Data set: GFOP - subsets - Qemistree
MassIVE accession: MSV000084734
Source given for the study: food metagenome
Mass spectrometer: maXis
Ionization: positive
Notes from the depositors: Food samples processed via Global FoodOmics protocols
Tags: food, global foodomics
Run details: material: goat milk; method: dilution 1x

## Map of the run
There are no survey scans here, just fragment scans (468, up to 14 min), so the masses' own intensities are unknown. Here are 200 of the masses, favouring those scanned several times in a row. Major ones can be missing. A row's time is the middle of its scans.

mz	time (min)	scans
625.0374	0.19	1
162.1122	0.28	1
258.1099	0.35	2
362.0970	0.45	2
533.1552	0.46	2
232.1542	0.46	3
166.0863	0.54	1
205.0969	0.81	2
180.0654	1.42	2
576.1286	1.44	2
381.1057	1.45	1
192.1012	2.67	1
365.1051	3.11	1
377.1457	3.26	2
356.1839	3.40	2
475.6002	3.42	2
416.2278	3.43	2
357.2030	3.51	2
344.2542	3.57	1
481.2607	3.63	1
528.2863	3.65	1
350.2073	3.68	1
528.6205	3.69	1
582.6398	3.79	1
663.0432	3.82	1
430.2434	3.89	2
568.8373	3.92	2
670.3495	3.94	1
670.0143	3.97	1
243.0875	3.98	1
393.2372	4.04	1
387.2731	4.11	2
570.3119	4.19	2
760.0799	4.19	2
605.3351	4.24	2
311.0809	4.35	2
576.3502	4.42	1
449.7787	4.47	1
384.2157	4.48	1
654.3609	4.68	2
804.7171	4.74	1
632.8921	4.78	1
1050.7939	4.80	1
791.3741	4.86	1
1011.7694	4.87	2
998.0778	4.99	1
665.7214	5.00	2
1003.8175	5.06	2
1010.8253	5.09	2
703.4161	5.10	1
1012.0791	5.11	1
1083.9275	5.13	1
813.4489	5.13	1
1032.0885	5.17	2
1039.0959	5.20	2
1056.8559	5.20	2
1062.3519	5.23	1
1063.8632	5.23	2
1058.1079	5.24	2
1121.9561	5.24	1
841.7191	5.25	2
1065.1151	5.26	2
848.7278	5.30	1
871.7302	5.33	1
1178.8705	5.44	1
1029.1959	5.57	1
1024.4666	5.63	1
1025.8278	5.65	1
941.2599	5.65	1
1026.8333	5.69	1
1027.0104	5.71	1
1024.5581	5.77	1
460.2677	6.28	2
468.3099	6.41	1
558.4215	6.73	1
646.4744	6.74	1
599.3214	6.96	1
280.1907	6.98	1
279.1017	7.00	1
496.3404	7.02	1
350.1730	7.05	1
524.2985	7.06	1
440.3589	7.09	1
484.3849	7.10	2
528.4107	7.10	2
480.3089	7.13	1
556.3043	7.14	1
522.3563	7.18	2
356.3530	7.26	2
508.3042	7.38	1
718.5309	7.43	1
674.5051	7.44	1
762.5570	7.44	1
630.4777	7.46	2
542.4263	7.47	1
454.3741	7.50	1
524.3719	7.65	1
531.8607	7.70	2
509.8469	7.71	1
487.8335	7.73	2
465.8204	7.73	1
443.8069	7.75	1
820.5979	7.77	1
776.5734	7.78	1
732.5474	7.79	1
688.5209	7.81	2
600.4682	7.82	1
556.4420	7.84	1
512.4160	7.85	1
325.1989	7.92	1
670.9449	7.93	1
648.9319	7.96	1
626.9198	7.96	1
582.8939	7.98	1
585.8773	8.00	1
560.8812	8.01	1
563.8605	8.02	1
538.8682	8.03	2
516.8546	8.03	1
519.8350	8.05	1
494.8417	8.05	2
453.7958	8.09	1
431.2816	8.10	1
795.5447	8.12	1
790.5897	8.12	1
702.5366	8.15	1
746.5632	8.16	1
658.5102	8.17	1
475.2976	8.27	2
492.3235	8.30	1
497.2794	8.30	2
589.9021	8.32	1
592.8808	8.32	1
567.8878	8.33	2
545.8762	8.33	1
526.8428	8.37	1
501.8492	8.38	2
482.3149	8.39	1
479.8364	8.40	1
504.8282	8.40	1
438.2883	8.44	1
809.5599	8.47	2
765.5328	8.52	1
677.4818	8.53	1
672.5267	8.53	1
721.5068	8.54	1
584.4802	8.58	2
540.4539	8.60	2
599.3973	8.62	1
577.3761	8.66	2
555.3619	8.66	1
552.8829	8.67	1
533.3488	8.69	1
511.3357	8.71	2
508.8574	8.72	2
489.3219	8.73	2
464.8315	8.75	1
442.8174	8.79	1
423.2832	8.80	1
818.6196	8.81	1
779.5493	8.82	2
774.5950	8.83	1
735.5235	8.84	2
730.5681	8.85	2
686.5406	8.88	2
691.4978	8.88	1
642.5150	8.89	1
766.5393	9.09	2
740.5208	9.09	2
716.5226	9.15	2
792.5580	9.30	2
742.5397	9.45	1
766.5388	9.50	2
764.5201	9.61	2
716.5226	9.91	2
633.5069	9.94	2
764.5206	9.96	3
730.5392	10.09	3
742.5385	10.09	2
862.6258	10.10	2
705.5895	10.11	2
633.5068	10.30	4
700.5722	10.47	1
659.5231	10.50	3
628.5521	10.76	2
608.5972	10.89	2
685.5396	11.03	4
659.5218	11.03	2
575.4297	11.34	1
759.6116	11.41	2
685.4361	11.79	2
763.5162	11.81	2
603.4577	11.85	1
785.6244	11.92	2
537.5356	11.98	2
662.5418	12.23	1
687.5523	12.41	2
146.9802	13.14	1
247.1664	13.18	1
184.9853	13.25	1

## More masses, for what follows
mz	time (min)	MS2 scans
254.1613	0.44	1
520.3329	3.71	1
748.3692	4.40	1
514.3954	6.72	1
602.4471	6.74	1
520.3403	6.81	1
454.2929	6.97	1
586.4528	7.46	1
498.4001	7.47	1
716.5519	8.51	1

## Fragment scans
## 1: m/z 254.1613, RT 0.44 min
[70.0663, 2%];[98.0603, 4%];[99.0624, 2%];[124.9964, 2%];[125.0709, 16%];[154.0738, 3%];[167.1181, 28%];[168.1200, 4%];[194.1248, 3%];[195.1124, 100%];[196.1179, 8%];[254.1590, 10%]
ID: Tentatively Verpacamide A, NC(N)=NCCCC1NC(=O)C2CCCN2C1=O or a related isomer (C11H19N5O2, [M+H]+). Estimated probability 0.68. Likely class: Carboxylic acids and derivatives.
Annotated peaks: 254.1590: precursor | 195.1124: C10H15N2O2+ loss of CH5N3 | 167.1181: C9H15N2O+ loss of C2H5N3O | 125.0709: C6H9N2O+ loss of C5H11N3O

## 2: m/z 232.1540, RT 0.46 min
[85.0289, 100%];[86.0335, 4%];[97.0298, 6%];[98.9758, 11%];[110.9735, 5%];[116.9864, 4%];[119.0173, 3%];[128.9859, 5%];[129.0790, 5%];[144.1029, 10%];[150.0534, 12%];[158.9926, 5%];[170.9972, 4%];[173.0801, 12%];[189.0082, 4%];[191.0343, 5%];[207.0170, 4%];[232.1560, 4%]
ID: Level 3: CAR 4:0 | C11H21NO4 | [M+H]+. Branching and the place of the chain on the backbone are not determined.
Annotated peaks: 232.1560: precursor | 173.0801: C8H13O4+ loss of C3H9N | 144.1029: C7H14NO2+ loss of C4H8O2 | 85.0289: C4H5O2+ loss of C7H17NO2

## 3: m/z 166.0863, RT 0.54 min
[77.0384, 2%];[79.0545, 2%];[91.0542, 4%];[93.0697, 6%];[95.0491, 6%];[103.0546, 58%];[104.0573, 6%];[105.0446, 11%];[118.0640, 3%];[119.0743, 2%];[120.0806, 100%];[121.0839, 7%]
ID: [M+H]+ of Phenylalanine (C9H11NO2); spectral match. NC(Cc1ccccc1)C(=O)O. Compound class: Organic acids and derivatives / Carboxylic acids and derivatives.
Annotated peaks: 120.0806: C8H10N+ phenylalanine immonium | 103.0546: C8H7+ loss of CH5NO2 | 95.0491: C6H7O+ loss of C3H5NO | 93.0697: C7H9+ from *Cc1ccccc1 | 91.0542: C7H7+ benzyl/tropylium | 79.0545: C6H7+ from *c1ccccc1

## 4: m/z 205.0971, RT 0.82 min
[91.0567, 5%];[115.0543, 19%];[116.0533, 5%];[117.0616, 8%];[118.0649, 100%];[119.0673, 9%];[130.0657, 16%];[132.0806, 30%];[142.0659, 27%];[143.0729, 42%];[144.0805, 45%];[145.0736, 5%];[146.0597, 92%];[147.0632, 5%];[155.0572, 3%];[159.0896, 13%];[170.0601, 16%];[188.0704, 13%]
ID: Level 2: Tryptophan | C11H12N2O2 | [M+H]+ | NC(Cc1c[nH]c2ccccc12)C(=O)O. Class: Indoles and derivatives.
Annotated peaks: 188.0704: C11H10NO2+ loss of NH3 | 170.0601: C11H8NO+ loss of H2O + NH3 | 146.0597: C9H8NO+ loss of C2H5NO | 144.0805: C10H10N+ loss of CH3NO2 | 143.0729: C10H9N+• | 142.0659: C10H8N+ loss of CH5NO2 | 132.0806: C9H10N+ from *Cc1c[nH]c2ccccc12 | 130.0657: C9H8N+ indolylmethyl (quinolinium) | 118.0649: C8H8N+ from *c1c[nH]c2ccccc12 | 115.0543: C9H7+ loss of C2H6N2O2

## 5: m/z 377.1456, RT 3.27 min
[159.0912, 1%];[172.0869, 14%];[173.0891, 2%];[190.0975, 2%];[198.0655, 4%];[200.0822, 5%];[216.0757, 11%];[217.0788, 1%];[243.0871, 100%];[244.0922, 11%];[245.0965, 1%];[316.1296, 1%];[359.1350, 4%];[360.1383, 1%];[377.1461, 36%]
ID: Level 2: Riboflavin | C17H20N4O6 | [M+H]+ | Cc1cc2nc3c(=O)[nH]c(=O)nc-3n(CC(O)C(O)C(O)CO)c2cc1C.
Annotated peaks: 377.1461: precursor | 359.1350: C17H19N4O5+ loss of H2O | 316.1296: C16H18N3O4+ loss of CH3NO2 | 200.0822: C11H10N3O+ loss of C6H11NO5 | 198.0655: C11H8N3O+ loss of C6H13NO5 | 172.0869: C10H10N3+

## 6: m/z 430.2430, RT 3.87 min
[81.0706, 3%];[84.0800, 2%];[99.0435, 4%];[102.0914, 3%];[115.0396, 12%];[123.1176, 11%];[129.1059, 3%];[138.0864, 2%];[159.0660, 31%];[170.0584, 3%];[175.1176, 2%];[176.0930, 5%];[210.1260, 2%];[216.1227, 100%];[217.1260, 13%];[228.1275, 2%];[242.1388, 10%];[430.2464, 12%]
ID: [M+H]+ of C21H35NO8, probably COC(=O)CCC(=O)OCCN1C(C)(C)CC(OC(=O)CCC(=O)OC)CC1(C)C. Estimated probability 0.78. Likely class: Carboxylic acids and derivatives.
Possible structures for C21H35NO8 [M+H]+ (probability): COC(=O)CCC(=O)OCCN1C(C)(C)CC(OC(=O)CCC(=O)OC)CC1(C)C (78%) | something else (22%)
Annotated peaks: 430.2464: precursor | 242.1388: C12H20NO4+ loss of C9H16O4 | 216.1227: C10H18NO4+ | 159.0660: C7H11O4+ from *CCOC(=O)CCC(=O)OC | 123.1176: C9H15+ | 115.0396: C5H7O3+ from *C(=O)CCC(=O)OC | 99.0435: C5H7O2+

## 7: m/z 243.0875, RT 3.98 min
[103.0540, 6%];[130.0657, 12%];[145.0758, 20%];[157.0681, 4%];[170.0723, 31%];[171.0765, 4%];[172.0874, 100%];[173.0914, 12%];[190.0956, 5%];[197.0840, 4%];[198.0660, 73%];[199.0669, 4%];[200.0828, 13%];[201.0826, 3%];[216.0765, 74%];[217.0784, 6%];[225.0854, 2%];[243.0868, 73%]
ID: [M+H]+, C12H10N4O2, Cc1cc2nc3[nH]c(=O)[nH]c(=O)c3nc2cc1C, lumichrome [level 2].
Annotated peaks: 243.0868: precursor | 216.0765: C11H10N3O2+ loss of HCN | 200.0828: C11H10N3O+ loss of HNCO | 198.0660: C11H8N3O+ loss of CH3NO | 172.0874: C10H10N3+ loss of C2HNO2 | 145.0758: C9H9N2+ loss of C3H2N2O2 | 130.0657: C9H8N+ loss of C3H3N3O2 | 103.0540: C8H7+ loss of C4H4N4O2

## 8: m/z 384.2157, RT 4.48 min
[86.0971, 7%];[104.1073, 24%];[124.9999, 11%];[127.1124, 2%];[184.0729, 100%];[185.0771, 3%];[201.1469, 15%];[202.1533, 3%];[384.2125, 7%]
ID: A weak lead: LPC 8:0, C16H34NO7P, [M+H]+. Estimated probability 0.61.
Annotated peaks: 384.2125: precursor | 184.0729: C5H15NO4P+ | 124.9999: C2H6O4P+ | 104.1073: C5H14NO+ | 86.0971: C5H12N+

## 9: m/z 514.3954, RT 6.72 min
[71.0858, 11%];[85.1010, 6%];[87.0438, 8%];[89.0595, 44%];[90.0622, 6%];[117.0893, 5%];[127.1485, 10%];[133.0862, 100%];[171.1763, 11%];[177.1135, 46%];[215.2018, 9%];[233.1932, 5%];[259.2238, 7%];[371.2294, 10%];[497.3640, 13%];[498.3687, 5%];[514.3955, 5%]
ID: Tentatively CCCCCCCCCOCCOCCOCCOCCOCCOCCOCCOCCO (C25H52O9, [M+NH4]+). Estimated probability 0.62. Likely class: Organooxygen compounds.
Possible structures for C25H52O9 [M+NH4]+ (probability): CCCCCCCCCOCCOCCOCCOCCOCCOCCOCCOCCO (62%) | something else (38%)
Annotated peaks: 514.3955: precursor | 371.2294: C16H35O9+ loss of C9H21N | 133.0862: C6H13O3+ | 127.1485: C9H19+ | 89.0595: C4H9O2+ | 87.0438: C4H7O2+ | 85.1010: C6H13+ | 71.0858: C5H11+

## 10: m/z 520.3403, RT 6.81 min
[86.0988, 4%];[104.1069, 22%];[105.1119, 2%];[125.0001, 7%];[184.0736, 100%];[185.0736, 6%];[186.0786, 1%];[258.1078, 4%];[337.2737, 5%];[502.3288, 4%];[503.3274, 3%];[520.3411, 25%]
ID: [M+H]+ of LPC 18:2, C26H50NO7P (rule-based lipid annotation).
Annotated peaks: 520.3411: precursor | 502.3288: C26H49NO6P+ loss of H2O | 337.2737: C21H37O3+ loss of C5H14NO4P | 184.0736: C5H15NO4P+ | 125.0001: C2H6O4P+ | 104.1069: C5H14NO+

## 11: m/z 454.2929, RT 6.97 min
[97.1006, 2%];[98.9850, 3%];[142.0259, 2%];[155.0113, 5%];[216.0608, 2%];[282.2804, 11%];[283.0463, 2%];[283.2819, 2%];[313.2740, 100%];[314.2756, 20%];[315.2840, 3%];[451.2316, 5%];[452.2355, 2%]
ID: [M+H]+ of LPE 16:0, C21H44NO7P (rule-based lipid annotation). The spectrum gives chain length, not branching or attachment site.
Annotated peaks: 313.2740: C19H37O3+ loss of C2H8NO4P | 282.2804: C18H36NO+ loss of C3H9O6P | 155.0113: C3H8O5P+

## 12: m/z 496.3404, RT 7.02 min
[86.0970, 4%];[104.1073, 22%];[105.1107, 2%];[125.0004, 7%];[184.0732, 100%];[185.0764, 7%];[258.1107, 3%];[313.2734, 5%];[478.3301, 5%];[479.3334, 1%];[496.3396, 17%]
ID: Level 3: LPC 16:0 | C24H50NO7P | [M+H]+. The spectrum gives chain length, not branching or attachment site.
Annotated peaks: 496.3396: precursor | 478.3301: C24H49NO6P+ loss of H2O | 313.2734: C19H37O3+ loss of C5H14NO4P | 184.0732: C5H15NO4P+ | 125.0004: C2H6O4P+ | 104.1073: C5H14NO+

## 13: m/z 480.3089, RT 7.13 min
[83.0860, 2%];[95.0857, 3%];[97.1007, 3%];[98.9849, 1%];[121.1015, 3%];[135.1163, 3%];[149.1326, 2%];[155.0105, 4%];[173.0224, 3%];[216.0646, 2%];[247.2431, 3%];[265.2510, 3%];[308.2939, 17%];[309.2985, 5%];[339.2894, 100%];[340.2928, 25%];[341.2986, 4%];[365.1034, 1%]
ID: Fragments are those of a lysophosphatidylethanolamine. Mass fits LPE 18:1, C23H46NO7P, as [M+H]+. Double-bond position and branching are not determined.
Annotated peaks: 339.2894: C21H39O3+ loss of C2H8NO4P | 308.2939: C20H38NO+ loss of C3H9O6P

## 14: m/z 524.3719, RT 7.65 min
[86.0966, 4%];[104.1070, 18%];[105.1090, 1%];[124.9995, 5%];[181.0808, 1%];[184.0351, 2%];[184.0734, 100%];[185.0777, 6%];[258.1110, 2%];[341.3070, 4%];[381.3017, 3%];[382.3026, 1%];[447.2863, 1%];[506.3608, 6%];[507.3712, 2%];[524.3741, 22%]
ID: LPC 18:0, C26H54NO7P, [M+H]+; lysophosphatidylcholine by its class-specific fragments.
Annotated peaks: 524.3741: precursor | 506.3608: C26H53NO6P+ loss of H2O | 184.0734: C5H15NO4P+ | 124.9995: C2H6O4P+ | 104.1070: C5H14NO+

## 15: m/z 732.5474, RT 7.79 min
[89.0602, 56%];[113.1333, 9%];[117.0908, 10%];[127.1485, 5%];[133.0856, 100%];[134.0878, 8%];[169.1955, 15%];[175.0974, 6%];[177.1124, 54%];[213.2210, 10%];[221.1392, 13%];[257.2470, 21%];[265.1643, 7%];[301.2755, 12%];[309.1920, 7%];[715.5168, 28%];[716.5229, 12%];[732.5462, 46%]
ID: Tentatively CCCCCCCCCCCCOCCOCCOCCOCCOCCOCCOCCOCCOCCOCCOCCOCCO or a related isomer (C36H74O13, [M+NH4]+). Estimated probability 0.52. Likely class: Organooxygen compounds.
Possible structures for C36H74O13 [M+NH4]+ (probability): CCCCCCCCCCCCOCCOCCOCCOCCOCCOCCOCCOCCOCCOCCOCCOCCO (42%) | something else (58%)
Annotated peaks: 732.5462: precursor | 309.1920: C14H29O7+ | 301.2755: C21H35N+• | 265.1643: C12H25O6+ | 257.2470: C16H33O2+ | 221.1392: C10H21O5+ | 213.2210: C14H29O+ | 177.1124: C8H17O4+ | 175.0974: C8H15O4+ | 169.1955: C12H25+ | 133.0856: C6H13O3+ | 127.1485: C9H19+ | 117.0908: C6H13O2+ | 113.1333: C8H17+ | 89.0602: C4H9O2+

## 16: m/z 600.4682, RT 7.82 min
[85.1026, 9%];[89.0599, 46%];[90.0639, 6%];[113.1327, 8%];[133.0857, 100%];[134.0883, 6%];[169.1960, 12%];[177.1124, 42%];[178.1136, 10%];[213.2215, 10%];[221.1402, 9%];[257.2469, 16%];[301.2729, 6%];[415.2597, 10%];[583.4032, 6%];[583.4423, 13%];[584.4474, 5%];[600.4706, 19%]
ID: Formula C30H62O10, ion [M+NH4]+. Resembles Polidocanol (C(CO)OCCOCCOCCOCCOCCOCCOCCOCCOCCCCCCCCCCCC) but not peak for peak; possibly an isomer. Branching and double-bond position are not determined by this spectrum.
Annotated peaks: 600.4706: precursor | 583.4423: C30H63O10+ loss of NH3 | 301.2729: C18H37O3+ | 257.2469: C16H33O2+ | 213.2215: C14H29O+ | 177.1124: C8H17O4+ | 169.1960: C12H25+ | 133.0857: C6H13O3+ | 113.1327: C8H17+ | 89.0599: C4H9O2+

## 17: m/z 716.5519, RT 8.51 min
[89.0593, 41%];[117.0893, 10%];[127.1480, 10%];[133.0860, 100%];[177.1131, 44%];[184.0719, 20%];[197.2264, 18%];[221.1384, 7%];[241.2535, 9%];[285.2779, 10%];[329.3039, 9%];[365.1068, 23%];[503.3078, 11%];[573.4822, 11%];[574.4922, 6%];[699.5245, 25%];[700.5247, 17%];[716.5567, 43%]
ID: Tentatively CCCCCCCCCCCCCCOCCOCCOCCOCCOCCOCCOCCOCCOCCOCCOCCO or a related isomer (C36H74O12, [M+NH4]+). Estimated probability 0.50.
Possible structures for C36H74O12 [M+NH4]+ (probability): CCCCCCCCCCCCCCOCCOCCOCCOCCOCCOCCOCCOCCOCCOCCOCCO (21%) | something else (79%)
Annotated peaks: 716.5567: precursor | 699.5245: C36H75O12+ loss of NH3 | 503.3078: C22H47O12+ | 329.3039: C20H41O3+ | 285.2779: C18H37O2+ | 241.2535: C16H33O+ | 221.1384: C10H21O5+ | 197.2264: C14H29+ | 177.1131: C8H17O4+ | 133.0860: C6H13O3+ | 127.1480: C9H19+ | 89.0593: C4H9O2+

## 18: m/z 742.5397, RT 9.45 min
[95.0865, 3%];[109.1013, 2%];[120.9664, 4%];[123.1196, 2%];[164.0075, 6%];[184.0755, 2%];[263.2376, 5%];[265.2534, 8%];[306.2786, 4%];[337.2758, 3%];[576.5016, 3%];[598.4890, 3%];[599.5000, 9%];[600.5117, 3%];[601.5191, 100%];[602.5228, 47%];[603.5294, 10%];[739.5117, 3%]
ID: phosphatidylethanolamine; PE 36:3; C41H76NO8P; [M+H]+.
Annotated peaks: 601.5191: C39H69O4+ loss of C2H8NO4P | 306.2786: C20H36NO+ | 265.2534: C18H33O+ | 263.2376: C18H31O+

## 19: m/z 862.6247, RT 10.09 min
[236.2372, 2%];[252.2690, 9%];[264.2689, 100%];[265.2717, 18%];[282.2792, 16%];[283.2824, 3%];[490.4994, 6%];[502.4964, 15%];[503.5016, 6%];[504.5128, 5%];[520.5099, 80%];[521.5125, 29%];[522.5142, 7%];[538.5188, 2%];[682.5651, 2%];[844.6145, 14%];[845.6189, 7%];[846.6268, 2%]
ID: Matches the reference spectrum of Hex2Cer 18:1;O2/16:0: C46H87NO13, ion [M+H]+.
Annotated peaks: 844.6145: C46H86NO12+ loss of H2O | 538.5188: C34H68NO3+ | 520.5099: C34H66NO2+ | 504.5128: C34H66NO+ | 502.4964: C34H64NO+ | 490.4994: C33H64NO+ | 282.2792: C18H36NO+ | 264.2689: C18H34N+ | 252.2690: C17H34N+

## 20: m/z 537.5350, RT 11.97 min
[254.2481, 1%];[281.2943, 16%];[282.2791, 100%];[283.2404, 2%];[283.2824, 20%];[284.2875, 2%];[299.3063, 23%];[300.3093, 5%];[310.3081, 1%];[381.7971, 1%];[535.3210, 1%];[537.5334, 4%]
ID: Tentatively N-[2-(hexadecanoylamino)ethyl]hexadecanamide, CCCCCCCCCCCCCCCC(=O)NCCNC(=O)CCCCCCCCCCCCCCC or a related isomer (C34H68N2O2, [M+H]+). Estimated probability 0.68. Likely class: Fatty Acyls.
Annotated peaks: 537.5334: precursor | 299.3063: C18H39N2O+ | 282.2791: C18H36NO+ | 281.2943: C18H37N2+

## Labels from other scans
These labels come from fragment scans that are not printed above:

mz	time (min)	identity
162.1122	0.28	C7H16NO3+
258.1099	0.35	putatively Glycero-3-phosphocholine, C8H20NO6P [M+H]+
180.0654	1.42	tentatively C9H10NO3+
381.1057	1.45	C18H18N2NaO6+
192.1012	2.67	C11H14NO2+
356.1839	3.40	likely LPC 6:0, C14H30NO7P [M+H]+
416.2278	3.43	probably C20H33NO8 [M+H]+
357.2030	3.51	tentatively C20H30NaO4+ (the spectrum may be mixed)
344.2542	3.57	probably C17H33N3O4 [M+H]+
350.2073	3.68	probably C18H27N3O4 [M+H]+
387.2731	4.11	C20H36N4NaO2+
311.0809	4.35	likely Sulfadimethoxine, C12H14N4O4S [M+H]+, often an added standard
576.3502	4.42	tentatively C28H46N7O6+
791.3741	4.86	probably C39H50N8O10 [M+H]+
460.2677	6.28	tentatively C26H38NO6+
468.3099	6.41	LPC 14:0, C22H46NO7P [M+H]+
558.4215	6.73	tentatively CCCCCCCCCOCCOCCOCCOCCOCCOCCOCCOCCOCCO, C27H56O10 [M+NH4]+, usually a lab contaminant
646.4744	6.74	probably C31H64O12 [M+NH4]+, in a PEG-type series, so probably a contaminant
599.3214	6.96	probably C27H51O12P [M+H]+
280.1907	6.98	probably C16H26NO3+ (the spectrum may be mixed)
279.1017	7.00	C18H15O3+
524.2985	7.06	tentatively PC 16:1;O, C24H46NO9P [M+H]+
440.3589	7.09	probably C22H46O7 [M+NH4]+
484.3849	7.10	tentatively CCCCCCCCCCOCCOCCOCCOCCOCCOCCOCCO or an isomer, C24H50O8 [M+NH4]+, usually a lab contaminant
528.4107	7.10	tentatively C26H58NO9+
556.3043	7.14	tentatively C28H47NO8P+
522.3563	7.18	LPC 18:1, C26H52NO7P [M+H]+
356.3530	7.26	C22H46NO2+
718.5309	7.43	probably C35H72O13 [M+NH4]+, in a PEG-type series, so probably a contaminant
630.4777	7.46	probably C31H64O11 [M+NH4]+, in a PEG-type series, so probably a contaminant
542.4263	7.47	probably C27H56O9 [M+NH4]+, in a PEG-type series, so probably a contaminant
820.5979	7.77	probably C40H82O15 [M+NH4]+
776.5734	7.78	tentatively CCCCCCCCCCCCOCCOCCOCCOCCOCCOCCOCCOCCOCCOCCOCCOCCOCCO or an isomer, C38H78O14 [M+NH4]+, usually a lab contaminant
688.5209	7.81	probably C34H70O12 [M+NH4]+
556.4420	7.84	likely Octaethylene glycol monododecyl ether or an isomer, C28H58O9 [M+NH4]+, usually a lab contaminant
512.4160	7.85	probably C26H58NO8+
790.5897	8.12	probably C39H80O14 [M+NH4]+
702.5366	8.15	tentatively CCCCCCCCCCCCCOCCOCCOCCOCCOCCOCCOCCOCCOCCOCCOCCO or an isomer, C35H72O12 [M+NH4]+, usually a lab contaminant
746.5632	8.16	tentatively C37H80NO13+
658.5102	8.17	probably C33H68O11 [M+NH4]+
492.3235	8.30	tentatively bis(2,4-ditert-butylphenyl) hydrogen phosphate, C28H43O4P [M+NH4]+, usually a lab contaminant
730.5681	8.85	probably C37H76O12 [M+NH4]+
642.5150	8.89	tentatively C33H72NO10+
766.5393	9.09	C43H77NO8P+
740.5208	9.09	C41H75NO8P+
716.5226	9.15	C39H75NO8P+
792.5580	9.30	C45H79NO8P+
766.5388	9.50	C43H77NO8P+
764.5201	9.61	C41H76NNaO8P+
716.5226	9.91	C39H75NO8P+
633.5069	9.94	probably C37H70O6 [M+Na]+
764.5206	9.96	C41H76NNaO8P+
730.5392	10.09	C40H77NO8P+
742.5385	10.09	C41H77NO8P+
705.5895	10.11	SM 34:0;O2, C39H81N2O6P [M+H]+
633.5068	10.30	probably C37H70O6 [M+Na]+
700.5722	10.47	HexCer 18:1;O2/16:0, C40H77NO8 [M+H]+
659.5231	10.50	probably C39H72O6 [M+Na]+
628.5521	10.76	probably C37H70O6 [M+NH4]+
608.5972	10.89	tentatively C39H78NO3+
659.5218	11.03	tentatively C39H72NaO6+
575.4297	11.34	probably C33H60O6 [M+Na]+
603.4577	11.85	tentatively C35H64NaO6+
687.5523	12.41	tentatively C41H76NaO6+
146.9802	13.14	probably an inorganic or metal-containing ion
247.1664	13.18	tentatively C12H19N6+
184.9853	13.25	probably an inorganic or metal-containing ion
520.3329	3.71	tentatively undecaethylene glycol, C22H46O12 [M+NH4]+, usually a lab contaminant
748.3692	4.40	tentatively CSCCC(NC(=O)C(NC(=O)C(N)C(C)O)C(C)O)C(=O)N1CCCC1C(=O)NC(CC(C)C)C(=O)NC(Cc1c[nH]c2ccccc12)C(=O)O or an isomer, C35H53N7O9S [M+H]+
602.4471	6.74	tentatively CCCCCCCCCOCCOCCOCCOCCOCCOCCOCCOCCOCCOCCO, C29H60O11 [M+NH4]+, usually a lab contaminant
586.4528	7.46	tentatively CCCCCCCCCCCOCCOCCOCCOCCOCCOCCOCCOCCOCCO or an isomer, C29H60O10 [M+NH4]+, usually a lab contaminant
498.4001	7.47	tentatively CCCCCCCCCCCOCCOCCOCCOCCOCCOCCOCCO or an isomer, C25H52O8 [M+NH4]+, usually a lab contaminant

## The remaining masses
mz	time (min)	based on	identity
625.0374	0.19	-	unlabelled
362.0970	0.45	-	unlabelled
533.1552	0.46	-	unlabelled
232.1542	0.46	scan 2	CAR 4:0, C11H21NO4 [M+H]+
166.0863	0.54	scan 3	putatively Phenylalanine, C9H11NO2 [M+H]+
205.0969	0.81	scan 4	putatively Tryptophan, C11H12N2O2 [M+H]+
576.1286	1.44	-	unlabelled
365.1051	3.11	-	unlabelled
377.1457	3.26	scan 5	putatively Riboflavin, C17H20N4O6 [M+H]+
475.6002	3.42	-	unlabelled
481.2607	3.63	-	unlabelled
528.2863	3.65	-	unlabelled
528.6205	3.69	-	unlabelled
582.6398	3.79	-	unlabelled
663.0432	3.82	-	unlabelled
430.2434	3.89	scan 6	likely COC(=O)CCC(=O)OCCN1C(C)(C)CC(OC(=O)CCC(=O)OC)CC1(C)C, C21H35NO8 [M+H]+, usually a lab contaminant
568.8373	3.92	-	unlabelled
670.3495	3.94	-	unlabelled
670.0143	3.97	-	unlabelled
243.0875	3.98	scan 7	putatively lumichrome, C12H10N4O2 [M+H]+
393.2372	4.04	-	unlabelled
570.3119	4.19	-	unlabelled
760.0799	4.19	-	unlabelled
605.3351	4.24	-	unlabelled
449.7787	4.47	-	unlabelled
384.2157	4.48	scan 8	tentatively LPC 8:0, C16H34NO7P [M+H]+
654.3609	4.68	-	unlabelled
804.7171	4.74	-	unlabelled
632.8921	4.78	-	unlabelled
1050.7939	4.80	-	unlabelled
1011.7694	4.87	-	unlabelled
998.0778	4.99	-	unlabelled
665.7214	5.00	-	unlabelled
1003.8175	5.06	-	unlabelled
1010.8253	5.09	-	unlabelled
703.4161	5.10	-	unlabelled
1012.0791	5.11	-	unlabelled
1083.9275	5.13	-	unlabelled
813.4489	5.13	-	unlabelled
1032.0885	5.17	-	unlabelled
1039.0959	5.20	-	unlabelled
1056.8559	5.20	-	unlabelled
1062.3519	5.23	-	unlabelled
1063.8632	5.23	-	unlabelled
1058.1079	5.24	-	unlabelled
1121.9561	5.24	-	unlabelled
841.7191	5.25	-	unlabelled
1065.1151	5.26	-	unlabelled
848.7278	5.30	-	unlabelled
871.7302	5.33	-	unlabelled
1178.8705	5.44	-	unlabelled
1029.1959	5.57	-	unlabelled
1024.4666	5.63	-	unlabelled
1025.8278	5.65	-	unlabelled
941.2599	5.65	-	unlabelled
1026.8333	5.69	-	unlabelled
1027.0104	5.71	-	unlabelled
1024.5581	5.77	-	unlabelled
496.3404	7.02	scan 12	LPC 16:0, C24H50NO7P [M+H]+
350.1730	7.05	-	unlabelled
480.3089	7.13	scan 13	LPE 18:1, C23H46NO7P [M+H]+
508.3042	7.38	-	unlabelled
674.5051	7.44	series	probably a PEG-type polymer or detergent, in a series 44.026 Da apart in neutral mass
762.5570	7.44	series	probably a PEG-type polymer or detergent, in a series 44.026 Da apart in neutral mass
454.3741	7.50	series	probably a PEG-type polymer or detergent, in a series 44.026 Da apart in neutral mass
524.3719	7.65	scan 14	LPC 18:0, C26H54NO7P [M+H]+
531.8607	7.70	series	probably a PEG-type polymer or detergent, in a series 44.026 Da apart in neutral mass
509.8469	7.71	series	probably a PEG-type polymer or detergent, in a series 44.026 Da apart in neutral mass
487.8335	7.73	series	probably a PEG-type polymer or detergent, in a series 44.026 Da apart in neutral mass
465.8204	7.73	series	probably a PEG-type polymer or detergent, in a series 44.026 Da apart in neutral mass
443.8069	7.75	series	probably a PEG-type polymer or detergent, in a series 44.026 Da apart in neutral mass
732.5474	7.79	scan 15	tentatively CCCCCCCCCCCCOCCOCCOCCOCCOCCOCCOCCOCCOCCOCCOCCOCCO or an isomer, C36H74O13 [M+NH4]+, usually a lab contaminant
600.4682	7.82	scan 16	tentatively Polidocanol or an isomer, C30H62O10 [M+NH4]+, usually a lab contaminant
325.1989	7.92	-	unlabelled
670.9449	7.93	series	probably a PEG-type polymer or detergent, in a series 44.026 Da apart in neutral mass
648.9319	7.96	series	probably a PEG-type polymer or detergent, in a series 44.026 Da apart in neutral mass
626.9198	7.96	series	probably a PEG-type polymer or detergent, in a series 44.026 Da apart in neutral mass
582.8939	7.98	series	probably a PEG-type polymer or detergent, in a series 44.026 Da apart in neutral mass
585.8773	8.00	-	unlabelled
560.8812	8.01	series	probably a PEG-type polymer or detergent, in a series 44.026 Da apart in neutral mass
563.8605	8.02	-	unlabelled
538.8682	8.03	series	probably a PEG-type polymer or detergent, in a series 44.026 Da apart in neutral mass
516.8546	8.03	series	probably a PEG-type polymer or detergent, in a series 44.026 Da apart in neutral mass
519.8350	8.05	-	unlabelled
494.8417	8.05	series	probably a PEG-type polymer or detergent, in a series 44.026 Da apart in neutral mass
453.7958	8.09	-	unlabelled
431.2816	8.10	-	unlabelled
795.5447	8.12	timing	probably [M+Na]+ of the molecule that gives 790.5897 (C39H80O14)
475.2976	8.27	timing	probably [M+H]+ of the molecule that gives 492.3235 (C28H43O4P), usually a lab contaminant
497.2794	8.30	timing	probably [M+Na]+ of the molecule that gives 492.3235 (C28H43O4P), usually a lab contaminant
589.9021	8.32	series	probably a PEG-type polymer or detergent, in a series 44.026 Da apart in neutral mass
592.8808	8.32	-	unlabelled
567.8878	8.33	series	probably a PEG-type polymer or detergent, in a series 44.026 Da apart in neutral mass
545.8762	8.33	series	probably a PEG-type polymer or detergent, in a series 44.026 Da apart in neutral mass
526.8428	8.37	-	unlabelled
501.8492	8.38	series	probably a PEG-type polymer or detergent, in a series 44.026 Da apart in neutral mass
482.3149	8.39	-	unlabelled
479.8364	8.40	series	probably a PEG-type polymer or detergent, in a series 44.026 Da apart in neutral mass
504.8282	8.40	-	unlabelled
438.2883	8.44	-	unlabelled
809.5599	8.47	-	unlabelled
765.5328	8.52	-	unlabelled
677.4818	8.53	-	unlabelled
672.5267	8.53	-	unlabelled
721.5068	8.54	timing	probably [M+Na]+ of the molecule that gives 716.5519 (C36H74O12), usually a lab contaminant
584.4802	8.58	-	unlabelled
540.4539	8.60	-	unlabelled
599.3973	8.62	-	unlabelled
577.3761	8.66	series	probably a PEG-type polymer or detergent, in a series 44.026 Da apart in neutral mass
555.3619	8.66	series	probably a PEG-type polymer or detergent, in a series 44.026 Da apart in neutral mass
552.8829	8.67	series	probably a PEG-type polymer or detergent, in a series 44.026 Da apart in neutral mass
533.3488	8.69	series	probably a PEG-type polymer or detergent, in a series 44.026 Da apart in neutral mass
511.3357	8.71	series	probably a PEG-type polymer or detergent, in a series 44.026 Da apart in neutral mass
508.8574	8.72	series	probably a PEG-type polymer or detergent, in a series 44.026 Da apart in neutral mass
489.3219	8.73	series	probably a PEG-type polymer or detergent, in a series 44.026 Da apart in neutral mass
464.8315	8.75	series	probably a PEG-type polymer or detergent, in a series 44.026 Da apart in neutral mass
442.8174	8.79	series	probably a PEG-type polymer or detergent, in a series 44.026 Da apart in neutral mass
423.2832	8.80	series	probably a PEG-type polymer or detergent, in a series 44.026 Da apart in neutral mass
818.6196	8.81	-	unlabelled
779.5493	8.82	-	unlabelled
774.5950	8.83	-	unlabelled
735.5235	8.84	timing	probably [M+Na]+ of the molecule that gives 730.5681 (C37H76O12)
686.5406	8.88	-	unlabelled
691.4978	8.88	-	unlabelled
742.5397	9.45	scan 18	PE 36:3, C41H76NO8P [M+H]+
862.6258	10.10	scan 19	putatively Hex2Cer 18:1;O2/16:0, C46H87NO13 [M+H]+
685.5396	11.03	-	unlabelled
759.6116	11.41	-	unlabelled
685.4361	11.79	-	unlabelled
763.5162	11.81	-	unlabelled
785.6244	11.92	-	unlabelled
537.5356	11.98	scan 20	tentatively N-[2-(hexadecanoylamino)ethyl]hexadecanamide or an isomer, C34H68N2O2 [M+H]+, usually a lab contaminant
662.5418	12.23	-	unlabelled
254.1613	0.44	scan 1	tentatively Verpacamide A or an isomer, C11H19N5O2 [M+H]+
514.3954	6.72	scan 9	tentatively CCCCCCCCCOCCOCCOCCOCCOCCOCCOCCOCCO, C25H52O9 [M+NH4]+, usually a lab contaminant
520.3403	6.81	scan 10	LPC 18:2, C26H50NO7P [M+H]+
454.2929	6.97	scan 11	LPE 16:0, C21H44NO7P [M+H]+
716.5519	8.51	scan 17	tentatively CCCCCCCCCCCCCCOCCOCCOCCOCCOCCOCCOCCOCCOCCOCCOCCO or an isomer, C36H74O12 [M+NH4]+, usually a lab contaminant

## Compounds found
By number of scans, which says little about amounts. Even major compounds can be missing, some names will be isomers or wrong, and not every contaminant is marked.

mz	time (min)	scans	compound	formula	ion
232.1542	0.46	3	CAR 4:0	C11H21NO4	[M+H]+
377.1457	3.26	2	putatively Riboflavin	C17H20N4O6	[M+H]+
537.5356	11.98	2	tentatively N-[2-(hexadecanoylamino)ethyl]hexadecanamide or an isomer, usually a lab contaminant	C34H68N2O2	[M+H]+
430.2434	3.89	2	likely COC(=O)CCC(=O)OCCN1C(C)(C)CC(OC(=O)CCC(=O)OC)CC1(C)C, usually a lab contaminant	C21H35NO8	[M+H]+
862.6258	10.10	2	putatively Hex2Cer 18:1;O2/16:0	C46H87NO13	[M+H]+
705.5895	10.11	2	SM 34:0;O2	C39H81N2O6P	[M+H]+
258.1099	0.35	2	putatively Glycero-3-phosphocholine	C8H20NO6P	[M+H]+
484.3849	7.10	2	tentatively CCCCCCCCCCOCCOCCOCCOCCOCCOCCOCCO or an isomer, usually a lab contaminant	C24H50O8	[M+NH4]+
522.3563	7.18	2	LPC 18:1	C26H52NO7P	[M+H]+
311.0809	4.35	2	likely Sulfadimethoxine, often an added standard	C12H14N4O4S	[M+H]+
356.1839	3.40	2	likely LPC 6:0	C14H30NO7P	[M+H]+
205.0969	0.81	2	putatively Tryptophan	C11H12N2O2	[M+H]+
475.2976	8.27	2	tentatively bis(2,4-ditert-butylphenyl) hydrogen phosphate, usually a lab contaminant	C28H43O4P	probably [M+H]+
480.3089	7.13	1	LPE 18:1	C23H46NO7P	[M+H]+
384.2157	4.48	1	tentatively LPC 8:0	C16H34NO7P	[M+H]+
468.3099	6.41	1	LPC 14:0	C22H46NO7P	[M+H]+
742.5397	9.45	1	PE 36:3	C41H76NO8P	[M+H]+
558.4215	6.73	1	tentatively CCCCCCCCCOCCOCCOCCOCCOCCOCCOCCOCCOCCO, usually a lab contaminant	C27H56O10	[M+NH4]+
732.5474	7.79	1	tentatively CCCCCCCCCCCCOCCOCCOCCOCCOCCOCCOCCOCCOCCOCCOCCOCCO or an isomer, usually a lab contaminant	C36H74O13	[M+NH4]+
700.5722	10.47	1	HexCer 18:1;O2/16:0	C40H77NO8	[M+H]+
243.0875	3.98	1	putatively lumichrome	C12H10N4O2	[M+H]+
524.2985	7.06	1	tentatively PC 16:1;O	C24H46NO9P	[M+H]+
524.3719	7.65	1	LPC 18:0	C26H54NO7P	[M+H]+
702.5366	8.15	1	tentatively CCCCCCCCCCCCCOCCOCCOCCOCCOCCOCCOCCOCCOCCOCCOCCO or an isomer, usually a lab contaminant	C35H72O12	[M+NH4]+
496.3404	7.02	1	LPC 16:0	C24H50NO7P	[M+H]+
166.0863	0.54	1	putatively Phenylalanine	C9H11NO2	[M+H]+
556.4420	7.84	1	likely Octaethylene glycol monododecyl ether or an isomer, usually a lab contaminant	C28H58O9	[M+NH4]+
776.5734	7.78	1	tentatively CCCCCCCCCCCCOCCOCCOCCOCCOCCOCCOCCOCCOCCOCCOCCOCCOCCO or an isomer, usually a lab contaminant	C38H78O14	[M+NH4]+
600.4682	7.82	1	tentatively Polidocanol or an isomer, usually a lab contaminant	C30H62O10	[M+NH4]+
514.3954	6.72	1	tentatively CCCCCCCCCOCCOCCOCCOCCOCCOCCOCCOCCO, usually a lab contaminant	C25H52O9	[M+NH4]+
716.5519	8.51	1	tentatively CCCCCCCCCCCCCCOCCOCCOCCOCCOCCOCCOCCOCCOCCOCCOCCO or an isomer, usually a lab contaminant	C36H74O12	[M+NH4]+
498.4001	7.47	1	tentatively CCCCCCCCCCCOCCOCCOCCOCCOCCOCCOCCO or an isomer, usually a lab contaminant	C25H52O8	[M+NH4]+
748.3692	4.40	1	tentatively CSCCC(NC(=O)C(NC(=O)C(N)C(C)O)C(C)O)C(=O)N1CCCC1C(=O)NC(CC(C)C)C(=O)NC(Cc1c[nH]c2ccccc12)C(=O)O or an isomer	C35H53N7O9S	[M+H]+
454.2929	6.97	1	LPE 16:0	C21H44NO7P	[M+H]+
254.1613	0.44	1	tentatively Verpacamide A or an isomer	C11H19N5O2	[M+H]+
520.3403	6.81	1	LPC 18:2	C26H50NO7P	[M+H]+
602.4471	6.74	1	tentatively CCCCCCCCCOCCOCCOCCOCCOCCOCCOCCOCCOCCOCCO, usually a lab contaminant	C29H60O11	[M+NH4]+
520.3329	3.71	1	tentatively undecaethylene glycol, usually a lab contaminant	C22H46O12	[M+NH4]+
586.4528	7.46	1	tentatively CCCCCCCCCCCOCCOCCOCCOCCOCCOCCOCCOCCOCCO or an isomer, usually a lab contaminant	C29H60O10	[M+NH4]+